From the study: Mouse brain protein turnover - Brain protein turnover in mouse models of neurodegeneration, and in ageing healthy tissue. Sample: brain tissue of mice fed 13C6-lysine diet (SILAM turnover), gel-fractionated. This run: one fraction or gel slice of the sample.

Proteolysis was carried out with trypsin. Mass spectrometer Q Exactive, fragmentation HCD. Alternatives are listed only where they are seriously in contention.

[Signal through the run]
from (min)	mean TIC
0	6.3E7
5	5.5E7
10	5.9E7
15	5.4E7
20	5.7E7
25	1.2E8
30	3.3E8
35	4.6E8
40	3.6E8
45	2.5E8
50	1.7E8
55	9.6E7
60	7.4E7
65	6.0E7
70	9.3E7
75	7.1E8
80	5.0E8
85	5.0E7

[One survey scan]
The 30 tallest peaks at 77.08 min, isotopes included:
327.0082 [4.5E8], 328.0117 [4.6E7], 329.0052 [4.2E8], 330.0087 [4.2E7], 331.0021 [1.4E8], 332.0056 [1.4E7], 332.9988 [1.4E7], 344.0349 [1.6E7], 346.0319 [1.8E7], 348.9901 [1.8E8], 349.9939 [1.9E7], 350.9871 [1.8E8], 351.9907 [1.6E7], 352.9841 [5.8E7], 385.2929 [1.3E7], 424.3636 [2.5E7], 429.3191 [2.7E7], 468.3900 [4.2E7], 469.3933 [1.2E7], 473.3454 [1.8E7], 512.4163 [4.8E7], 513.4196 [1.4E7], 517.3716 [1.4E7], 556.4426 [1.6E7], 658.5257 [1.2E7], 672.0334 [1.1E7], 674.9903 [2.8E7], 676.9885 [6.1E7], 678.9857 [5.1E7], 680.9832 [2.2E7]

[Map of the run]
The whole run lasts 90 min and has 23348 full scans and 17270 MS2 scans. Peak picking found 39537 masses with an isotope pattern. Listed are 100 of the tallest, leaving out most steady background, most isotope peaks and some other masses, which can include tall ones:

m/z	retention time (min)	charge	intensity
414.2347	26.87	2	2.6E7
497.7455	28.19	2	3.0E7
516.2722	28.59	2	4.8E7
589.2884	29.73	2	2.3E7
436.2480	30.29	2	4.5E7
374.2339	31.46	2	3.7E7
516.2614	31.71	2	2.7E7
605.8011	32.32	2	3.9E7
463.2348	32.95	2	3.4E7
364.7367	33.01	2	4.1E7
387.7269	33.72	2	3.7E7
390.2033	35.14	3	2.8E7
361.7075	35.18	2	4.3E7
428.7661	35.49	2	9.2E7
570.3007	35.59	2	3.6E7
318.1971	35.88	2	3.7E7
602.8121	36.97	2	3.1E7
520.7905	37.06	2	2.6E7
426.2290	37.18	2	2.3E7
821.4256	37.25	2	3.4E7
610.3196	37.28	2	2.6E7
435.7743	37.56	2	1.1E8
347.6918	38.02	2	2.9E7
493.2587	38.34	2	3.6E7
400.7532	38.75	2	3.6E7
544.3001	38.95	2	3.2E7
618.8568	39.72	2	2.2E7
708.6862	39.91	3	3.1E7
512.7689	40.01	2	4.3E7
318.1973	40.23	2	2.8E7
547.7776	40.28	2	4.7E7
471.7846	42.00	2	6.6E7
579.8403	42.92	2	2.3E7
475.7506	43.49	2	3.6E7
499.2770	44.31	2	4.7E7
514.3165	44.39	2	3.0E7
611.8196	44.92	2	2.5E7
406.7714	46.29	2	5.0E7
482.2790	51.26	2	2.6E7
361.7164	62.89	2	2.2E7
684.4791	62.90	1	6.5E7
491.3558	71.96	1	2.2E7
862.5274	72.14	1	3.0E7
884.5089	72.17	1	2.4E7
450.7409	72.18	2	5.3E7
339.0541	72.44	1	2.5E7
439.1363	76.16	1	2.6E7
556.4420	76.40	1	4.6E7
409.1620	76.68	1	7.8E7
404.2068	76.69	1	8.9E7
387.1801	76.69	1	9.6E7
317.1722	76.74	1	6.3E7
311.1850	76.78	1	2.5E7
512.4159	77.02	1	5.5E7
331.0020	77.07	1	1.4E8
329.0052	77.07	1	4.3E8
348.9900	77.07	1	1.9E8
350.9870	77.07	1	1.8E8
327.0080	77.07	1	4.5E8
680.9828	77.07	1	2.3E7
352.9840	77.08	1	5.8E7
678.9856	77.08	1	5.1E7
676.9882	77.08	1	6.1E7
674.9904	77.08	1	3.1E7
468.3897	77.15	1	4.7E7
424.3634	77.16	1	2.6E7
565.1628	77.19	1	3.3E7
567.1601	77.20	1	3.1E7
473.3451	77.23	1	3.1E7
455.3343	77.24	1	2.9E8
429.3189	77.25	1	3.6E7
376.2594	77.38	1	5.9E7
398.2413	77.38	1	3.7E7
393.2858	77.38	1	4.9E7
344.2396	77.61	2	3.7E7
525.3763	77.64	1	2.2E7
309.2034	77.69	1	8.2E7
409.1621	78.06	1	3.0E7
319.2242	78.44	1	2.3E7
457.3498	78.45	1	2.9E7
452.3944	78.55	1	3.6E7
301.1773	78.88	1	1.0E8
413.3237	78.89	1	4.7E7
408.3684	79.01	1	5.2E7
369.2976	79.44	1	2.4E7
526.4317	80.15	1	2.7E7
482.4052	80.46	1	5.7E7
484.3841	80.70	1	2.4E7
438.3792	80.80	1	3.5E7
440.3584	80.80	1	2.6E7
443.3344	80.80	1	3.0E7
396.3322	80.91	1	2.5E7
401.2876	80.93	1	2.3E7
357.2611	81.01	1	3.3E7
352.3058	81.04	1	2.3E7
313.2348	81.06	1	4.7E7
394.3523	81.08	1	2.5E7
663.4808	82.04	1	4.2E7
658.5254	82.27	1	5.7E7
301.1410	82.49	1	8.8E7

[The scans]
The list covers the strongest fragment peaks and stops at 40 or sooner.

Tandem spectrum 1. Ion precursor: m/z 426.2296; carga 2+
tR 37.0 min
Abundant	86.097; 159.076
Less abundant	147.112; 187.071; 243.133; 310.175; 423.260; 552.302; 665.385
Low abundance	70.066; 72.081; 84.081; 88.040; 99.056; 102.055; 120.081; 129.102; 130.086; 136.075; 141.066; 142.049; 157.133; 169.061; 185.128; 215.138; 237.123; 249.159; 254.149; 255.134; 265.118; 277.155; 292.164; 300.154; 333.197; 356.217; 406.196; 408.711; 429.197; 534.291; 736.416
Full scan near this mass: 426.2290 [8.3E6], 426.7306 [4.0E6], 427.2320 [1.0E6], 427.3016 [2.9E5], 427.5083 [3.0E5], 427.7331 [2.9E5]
Interpretation: DALEIYK (99%)
Protein: Clathrin coat assembly protein AP180 (Snap91, Q61548)
Interpreted peaks: 84.081 -> imm(K-17) | 86.097 -> imm(L/I) | 88.040 -> a1 | 102.055 -> imm(E) | 129.102 -> y1-18 | 130.086 -> y1-17 | 136.075 -> imm(Y) | 147.112 -> y1 | 157.133 -> internal-AL-28 | 159.076 -> a2 | 169.061 -> b2-18 | 185.128 -> internal-AL | 187.071 -> b2 | 215.138 -> internal-LE-28 | 243.133 -> internal-LE | 249.159 -> internal-IY-28 | 277.155 -> internal-IY | 292.164 -> y2-18 | 300.154 -> b3 | 310.175 -> y2 | 333.197 -> y5^2 | 356.217 -> internal-LEI | 406.196 -> internal-EIY | 423.260 -> y3 | 429.197 -> b4 | 534.291 -> y4-18 | 552.302 -> y4 | 665.385 -> y5 | 736.416 -> y6

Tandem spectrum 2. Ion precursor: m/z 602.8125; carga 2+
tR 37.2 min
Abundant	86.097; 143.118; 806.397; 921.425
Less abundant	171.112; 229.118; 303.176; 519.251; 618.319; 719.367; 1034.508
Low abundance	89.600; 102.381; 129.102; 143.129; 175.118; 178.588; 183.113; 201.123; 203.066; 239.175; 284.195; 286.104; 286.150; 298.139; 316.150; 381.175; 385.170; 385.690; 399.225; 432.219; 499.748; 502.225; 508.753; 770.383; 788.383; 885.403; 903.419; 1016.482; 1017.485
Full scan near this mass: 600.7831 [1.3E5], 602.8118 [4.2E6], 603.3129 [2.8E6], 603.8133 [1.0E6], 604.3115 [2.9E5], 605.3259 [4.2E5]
Interpretation: GIIDSTVSEQR (99%)
Protein: Plasma membrane calcium-transporting ATPase 1 (Atp2b1, G5E829)
Interpreted peaks: 86.097 -> imm(L/I) | 143.118 -> a2 | 171.112 -> b2 | 175.118 -> y1 | 183.113 -> internal-TV-18 | 201.123 -> internal-TV | 203.066 -> internal-DS | 229.118 -> internal-ID | 284.195 -> b3 | 286.150 -> y2-17 | 298.139 -> internal-IDS-18 | 303.176 -> y2 | 316.150 -> internal-IDS | 399.225 -> b4 | 432.219 -> y3 | 502.225 -> y4-17 | 508.753 -> y9-18^2 | 519.251 -> y4 | 618.319 -> y5 | 719.367 -> y6 | 788.383 -> y7-18 | 806.397 -> y7 | 903.419 -> y8-18 | 921.425 -> y8 | 1017.485 -> y9-17 | 1034.508 -> y9

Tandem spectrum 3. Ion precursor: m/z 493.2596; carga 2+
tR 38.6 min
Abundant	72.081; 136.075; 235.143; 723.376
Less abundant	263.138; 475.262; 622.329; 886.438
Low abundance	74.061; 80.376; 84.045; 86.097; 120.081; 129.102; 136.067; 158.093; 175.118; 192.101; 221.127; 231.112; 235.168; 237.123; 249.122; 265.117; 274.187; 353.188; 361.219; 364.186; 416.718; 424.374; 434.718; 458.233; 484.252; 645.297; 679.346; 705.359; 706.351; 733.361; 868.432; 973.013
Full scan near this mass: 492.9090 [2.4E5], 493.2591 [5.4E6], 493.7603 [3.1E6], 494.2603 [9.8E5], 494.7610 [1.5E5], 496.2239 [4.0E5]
Interpretation: VYTFNSVR (99%)
Protein: Plasma membrane calcium-transporting ATPase 2 (Atp2b2, Q9R0K7) (or a close relative)
Interpreted peaks: 72.081 -> imm(V) | 74.061 -> imm(T) | 120.081 -> imm(F) | 136.075 -> imm(Y) | 158.093 -> y1-17 | 175.118 -> y1 | 221.127 -> internal-TF-28 | 231.112 -> internal-TF-18 | 235.143 -> a2 | 237.123 -> internal-YT-28 | 249.122 -> internal-TF | 263.138 -> b2 | 265.117 -> internal-YT | 274.187 -> y2 | 353.188 -> y6-18^2 | 361.219 -> y3 | 364.186 -> b3 | 434.718 -> y7-18^2 | 458.233 -> y4-17 | 475.262 -> y4 | 484.252 -> parent-18^2 | 622.329 -> y5 | 705.359 -> y6-18 | 706.351 -> y6-17 | 723.376 -> y6 | 868.432 -> y7-18 | 886.438 -> y7

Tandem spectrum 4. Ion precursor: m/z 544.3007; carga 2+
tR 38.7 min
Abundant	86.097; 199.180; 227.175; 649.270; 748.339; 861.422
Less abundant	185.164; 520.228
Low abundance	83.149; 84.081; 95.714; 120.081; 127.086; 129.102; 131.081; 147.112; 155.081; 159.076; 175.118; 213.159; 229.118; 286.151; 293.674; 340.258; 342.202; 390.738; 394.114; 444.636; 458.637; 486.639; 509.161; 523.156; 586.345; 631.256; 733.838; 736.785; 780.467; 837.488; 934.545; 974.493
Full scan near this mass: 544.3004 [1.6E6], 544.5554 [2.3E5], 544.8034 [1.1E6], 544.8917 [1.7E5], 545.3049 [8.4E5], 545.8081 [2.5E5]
Interpretation: LIIVEGC(+57.02)QR (99%)
Protein: Sodium/potassium-transporting ATPase subunit alpha-3 (Atp1a3, Q6PIC6) (or a close relative)
Interpreted peaks: 86.097 -> imm(L/I) | 175.118 -> y1 | 185.164 -> internal-IV-28 | 199.180 -> a2 | 213.159 -> internal-IV | 227.175 -> b2 | 229.118 -> internal-VE | 286.151 -> y2-17 | 340.258 -> b3 | 342.202 -> internal-IVE | 520.228 -> y4 | 631.256 -> y5-18 | 649.270 -> y5 | 748.339 -> y6 | 861.422 -> y7

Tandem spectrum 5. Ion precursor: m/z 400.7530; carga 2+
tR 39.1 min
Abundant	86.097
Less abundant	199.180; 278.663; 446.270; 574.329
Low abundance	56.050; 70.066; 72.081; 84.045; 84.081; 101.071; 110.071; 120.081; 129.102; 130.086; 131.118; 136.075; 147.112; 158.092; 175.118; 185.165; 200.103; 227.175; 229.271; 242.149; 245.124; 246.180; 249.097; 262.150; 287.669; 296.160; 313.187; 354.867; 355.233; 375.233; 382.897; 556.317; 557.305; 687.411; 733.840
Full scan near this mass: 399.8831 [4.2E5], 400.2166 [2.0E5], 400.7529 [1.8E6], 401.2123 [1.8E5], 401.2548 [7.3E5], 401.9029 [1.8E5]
Interpretation: LLQAISR (99%)
Protein: Solute carrier family 12 member 5 (Slc12a5, Q91V14) (or a close relative)
Interpreted peaks: 84.045 -> imm(Q-17) | 86.097 -> imm(L/I) | 101.071 -> imm(Q) | 158.092 -> y1-17 | 175.118 -> y1 | 199.180 -> a2 | 200.103 -> internal-QA | 227.175 -> b2 | 242.149 -> internal-LQ | 245.124 -> y2-17 | 262.150 -> y2 | 278.663 -> y5-18^2 | 287.669 -> y5^2 | 313.187 -> internal-LQA | 355.233 -> b3 | 375.233 -> y3 | 446.270 -> y4 | 556.317 -> y5-18 | 557.305 -> y5-17 | 574.329 -> y5 | 687.411 -> y6

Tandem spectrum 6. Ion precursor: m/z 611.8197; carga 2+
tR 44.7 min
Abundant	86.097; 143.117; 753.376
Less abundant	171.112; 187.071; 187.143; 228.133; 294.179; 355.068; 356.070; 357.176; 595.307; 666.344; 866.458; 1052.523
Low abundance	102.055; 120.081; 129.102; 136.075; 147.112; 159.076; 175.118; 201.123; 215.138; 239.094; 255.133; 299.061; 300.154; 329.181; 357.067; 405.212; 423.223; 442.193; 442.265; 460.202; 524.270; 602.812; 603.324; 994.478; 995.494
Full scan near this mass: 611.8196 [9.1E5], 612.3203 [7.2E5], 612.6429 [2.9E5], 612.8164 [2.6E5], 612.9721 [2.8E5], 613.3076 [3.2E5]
Interpretation: GLGEISAATEFK (99%)
Protein: Neural cell adhesion molecule 1 (Ncam1, P13595)
Interpreted peaks: 86.097 -> imm(L/I) | 102.055 -> imm(E) | 120.081 -> imm(F) | 129.102 -> y1-18 | 143.117 -> a2 | 147.112 -> y1 | 159.076 -> internal-SA | 171.112 -> b2 | 187.071 -> internal-GE | 201.123 -> internal-IS | 228.133 -> b3 | 294.179 -> y2 | 300.154 -> internal-LGE | 329.181 -> a4 | 357.176 -> b4 | 405.212 -> y3-18 | 423.223 -> y3 | 524.270 -> y4 | 595.307 -> y5 | 602.812 -> parent-18^2 | 666.344 -> y6 | 753.376 -> y7 | 866.458 -> y8 | 995.494 -> y9 | 1052.523 -> y10

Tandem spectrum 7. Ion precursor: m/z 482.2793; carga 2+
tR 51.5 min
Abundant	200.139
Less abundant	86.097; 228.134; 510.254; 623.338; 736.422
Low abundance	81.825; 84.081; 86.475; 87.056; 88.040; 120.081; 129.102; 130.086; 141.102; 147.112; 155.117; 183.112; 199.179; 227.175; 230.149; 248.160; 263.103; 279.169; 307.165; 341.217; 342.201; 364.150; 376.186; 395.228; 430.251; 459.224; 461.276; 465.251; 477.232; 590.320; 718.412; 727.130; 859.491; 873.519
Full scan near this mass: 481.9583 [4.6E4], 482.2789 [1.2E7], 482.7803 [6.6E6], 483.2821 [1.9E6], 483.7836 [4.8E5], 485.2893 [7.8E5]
Interpretation: NILIDFTK (99%)
Protein: Hexokinase-1 (Hk1, P17710) (or a close relative)
Interpreted peaks: 84.081 -> imm(K-17) | 86.097 -> imm(L/I) | 87.056 -> a1 | 88.040 -> imm(D) | 120.081 -> imm(F) | 129.102 -> y1-18 | 130.086 -> y1-17 | 147.112 -> y1 | 199.179 -> internal-IL-28 | 200.139 -> a2 | 227.175 -> internal-IL | 228.134 -> b2 | 230.149 -> y2-18 | 248.160 -> y2 | 263.103 -> internal-DF | 341.217 -> b3 | 342.201 -> internal-LID | 364.150 -> internal-DFT | 376.186 -> internal-IDF | 395.228 -> y3 | 477.232 -> internal-IDFT | 510.254 -> y4 | 623.338 -> y5 | 718.412 -> y6-18 | 736.422 -> y6

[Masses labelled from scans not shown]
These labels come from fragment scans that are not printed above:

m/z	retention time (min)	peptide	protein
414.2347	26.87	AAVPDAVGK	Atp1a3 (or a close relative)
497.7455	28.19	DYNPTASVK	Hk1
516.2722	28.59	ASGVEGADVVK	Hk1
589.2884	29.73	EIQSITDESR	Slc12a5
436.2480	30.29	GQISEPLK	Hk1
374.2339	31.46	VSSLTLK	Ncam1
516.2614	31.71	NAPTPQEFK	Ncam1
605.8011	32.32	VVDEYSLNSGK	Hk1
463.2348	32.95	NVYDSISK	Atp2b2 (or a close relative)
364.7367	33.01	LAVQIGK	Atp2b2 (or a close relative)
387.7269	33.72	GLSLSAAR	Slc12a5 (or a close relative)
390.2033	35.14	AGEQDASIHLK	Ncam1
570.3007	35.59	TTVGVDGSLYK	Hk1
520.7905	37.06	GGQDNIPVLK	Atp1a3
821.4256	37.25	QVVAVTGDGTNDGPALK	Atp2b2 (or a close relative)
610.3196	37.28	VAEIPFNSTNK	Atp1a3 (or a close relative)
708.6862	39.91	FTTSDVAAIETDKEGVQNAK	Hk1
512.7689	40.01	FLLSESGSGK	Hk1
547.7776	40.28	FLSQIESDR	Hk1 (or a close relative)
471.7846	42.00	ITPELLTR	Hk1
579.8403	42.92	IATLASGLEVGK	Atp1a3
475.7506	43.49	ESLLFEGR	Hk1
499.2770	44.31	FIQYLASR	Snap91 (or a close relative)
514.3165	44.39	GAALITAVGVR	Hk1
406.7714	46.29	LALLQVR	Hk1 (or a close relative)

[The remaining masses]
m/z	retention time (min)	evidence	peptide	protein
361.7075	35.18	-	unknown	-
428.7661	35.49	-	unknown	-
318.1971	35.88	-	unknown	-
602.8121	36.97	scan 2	GIIDSTVSEQR	Atp2b1
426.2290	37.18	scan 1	DALEIYK	Snap91
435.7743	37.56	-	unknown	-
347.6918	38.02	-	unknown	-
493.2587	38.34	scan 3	VYTFNSVR	Atp2b2 (or a close relative)
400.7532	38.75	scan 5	LLQAISR	Slc12a5 (or a close relative)
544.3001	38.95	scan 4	LIIVEGC(+57.02)QR	Atp1a3 (or a close relative)
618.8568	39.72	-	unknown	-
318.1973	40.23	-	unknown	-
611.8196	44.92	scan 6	GLGEISAATEFK	Ncam1
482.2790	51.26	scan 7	NILIDFTK	Hk1 (or a close relative)
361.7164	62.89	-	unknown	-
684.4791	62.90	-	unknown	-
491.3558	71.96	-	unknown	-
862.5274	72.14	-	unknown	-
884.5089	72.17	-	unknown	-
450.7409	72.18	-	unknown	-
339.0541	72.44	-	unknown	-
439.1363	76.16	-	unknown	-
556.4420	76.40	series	probably a PEG-type polymer or detergent, in a series with steps of C2H4O	-
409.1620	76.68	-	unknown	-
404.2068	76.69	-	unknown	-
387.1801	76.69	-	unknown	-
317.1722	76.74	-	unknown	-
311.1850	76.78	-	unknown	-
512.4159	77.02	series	probably a PEG-type polymer or detergent, in a series with steps of C2H4O	-
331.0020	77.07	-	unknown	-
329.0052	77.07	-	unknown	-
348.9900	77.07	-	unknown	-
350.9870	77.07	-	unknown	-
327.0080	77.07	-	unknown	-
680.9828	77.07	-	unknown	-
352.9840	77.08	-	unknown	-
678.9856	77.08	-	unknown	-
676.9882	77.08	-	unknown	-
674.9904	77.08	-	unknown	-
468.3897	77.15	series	probably a PEG-type polymer or detergent, in a series with steps of C2H4O	-
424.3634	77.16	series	probably a PEG-type polymer or detergent, in a series with steps of C2H4O	-
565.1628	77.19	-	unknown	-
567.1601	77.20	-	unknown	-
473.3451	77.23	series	probably a PEG-type polymer or detergent, in a series with steps of C2H4O	-
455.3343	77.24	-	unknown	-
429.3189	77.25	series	probably a PEG-type polymer or detergent, in a series with steps of C2H4O	-
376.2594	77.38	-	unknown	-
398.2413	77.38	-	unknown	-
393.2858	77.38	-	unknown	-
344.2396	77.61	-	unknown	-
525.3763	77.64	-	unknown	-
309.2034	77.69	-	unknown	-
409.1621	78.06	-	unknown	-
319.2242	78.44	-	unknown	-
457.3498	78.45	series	probably a PEG-type polymer or detergent, in a series with steps of C2H4O	-
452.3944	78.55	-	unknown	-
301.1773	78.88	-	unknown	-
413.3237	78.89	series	probably a PEG-type polymer or detergent, in a series with steps of C2H4O	-
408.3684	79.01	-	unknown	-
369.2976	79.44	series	probably a PEG-type polymer or detergent, in a series with steps of C2H4O	-
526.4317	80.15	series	probably a PEG-type polymer or detergent, in a series with steps of C2H4O	-
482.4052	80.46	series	probably a PEG-type polymer or detergent, in a series with steps of C2H4O	-
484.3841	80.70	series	probably a PEG-type polymer or detergent, in a series with steps of C2H4O	-
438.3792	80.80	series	probably a PEG-type polymer or detergent, in a series with steps of C2H4O	-
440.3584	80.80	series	probably a PEG-type polymer or detergent, in a series with steps of C2H4O	-
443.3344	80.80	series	probably a PEG-type polymer or detergent, in a series with steps of C2H4O	-
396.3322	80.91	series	probably a PEG-type polymer or detergent, in a series with steps of C2H4O	-
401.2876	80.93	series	probably a PEG-type polymer or detergent, in a series with steps of C2H4O	-
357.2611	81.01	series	probably a PEG-type polymer or detergent, in a series with steps of C2H4O	-
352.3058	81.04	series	probably a PEG-type polymer or detergent, in a series with steps of C2H4O	-
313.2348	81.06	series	probably a PEG-type polymer or detergent, in a series with steps of C2H4O	-
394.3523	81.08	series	probably a PEG-type polymer or detergent, in a series with steps of C2H4O	-
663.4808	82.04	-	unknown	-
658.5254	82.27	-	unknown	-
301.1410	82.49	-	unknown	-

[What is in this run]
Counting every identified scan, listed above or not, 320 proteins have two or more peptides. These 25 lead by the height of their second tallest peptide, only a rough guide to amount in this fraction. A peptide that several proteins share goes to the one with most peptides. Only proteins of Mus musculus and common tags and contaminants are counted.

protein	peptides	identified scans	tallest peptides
Hexokinase-1 (Hk1, P17710)	45	292	6.6E7 5.0E7 4.8E7
Plasma membrane calcium-transporting ATPase 2 (Atp2b2, Q9R0K7)	44	166	4.1E7 3.6E7 3.4E7
Solute carrier family 12 member 5 (Slc12a5, Q91V14)	27	144	3.7E7 3.6E7 2.3E7
Neural cell adhesion molecule 1 (Ncam1, P13595)	30	182	3.7E7 2.8E7 2.7E7
Sodium/potassium-transporting ATPase subunit alpha-3 (Atp1a3, Q6PIC6)	43	167	3.2E7 2.6E7 2.6E7
Clathrin coat assembly protein AP180 (Snap91, Q61548)	20	130	4.7E7 2.3E7 2.1E7
Plasma membrane calcium-transporting ATPase 1 (Atp2b1, G5E829)	23	103	3.1E7 1.7E7 1.7E7
Calcium-transporting ATPase (Atp2b3, A2ALL9)	23	64	1.7E7 1.4E7 1.3E7
Ubiquitin-like modifier-activating enzyme 1 (Uba1, Q02053)	34	114	1.3E7 1.2E7 1.1E7
Pyruvate carboxylase, mitochondrial (Pc, Q05920)	37	99	1.2E7 1.1E7 1.0E7
AP-1 complex subunit beta-1 (Ap1b1, O35643)	27	79	1.3E7 1.1E7 6.9E6
Contactin-1 (Cntn1, P12960)	34	87	1.2E7 1.0E7 9.3E6
Electrogenic sodium bicarbonate cotransporter 1 (Slc4a4, O88343)	18	74	1.4E7 1.0E7 8.2E6
Nck-associated protein 1 (Nckap1, P28660)	39	103	1.1E7 9.7E6 6.7E6
Neural cell adhesion molecule 2 (Ncam2, O35136)	20	63	1.2E7 9.1E6 7.2E6
Plasma membrane calcium-transporting ATPase 4 (Atp2b4, Q6Q477)	17	40	1.0E7 9.1E6 6.2E6
Intercellular adhesion molecule 5 (Icam5, Q60625)	17	50	1.1E7 9.0E6 6.5E6
NAD(P) transhydrogenase, mitochondrial (Nnt, Q61941)	30	63	9.3E6 8.8E6 7.6E6
Excitatory amino acid transporter 2 (Slc1a2, P43006)	12	44	1.7E7 8.3E6 5.1E6
Phospholipid-transporting ATPase IA (Atp8a1, P70704)	34	103	8.1E6 7.3E6 7.1E6
Reticulon-1 (Rtn1, Q8K0T0)	13	38	8.8E6 6.9E6 4.2E6
Cullin-associated NEDD8-dissociated protein 1 (Cand1, Q6ZQ38)	39	85	7.9E6 6.6E6 5.6E6
AP-2 complex subunit alpha-1 (Ap2a1, P17426)	36	94	6.8E6 6.5E6 5.8E6
A-type potassium channel modulatory protein DPP6 (Dpp6, Q9Z218)	22	63	7.7E6 6.5E6 5.7E6
Isoleucine--tRNA ligase, mitochondrial (Iars2, Q8BIJ6)	26	59	8.0E6 6.4E6 4.4E6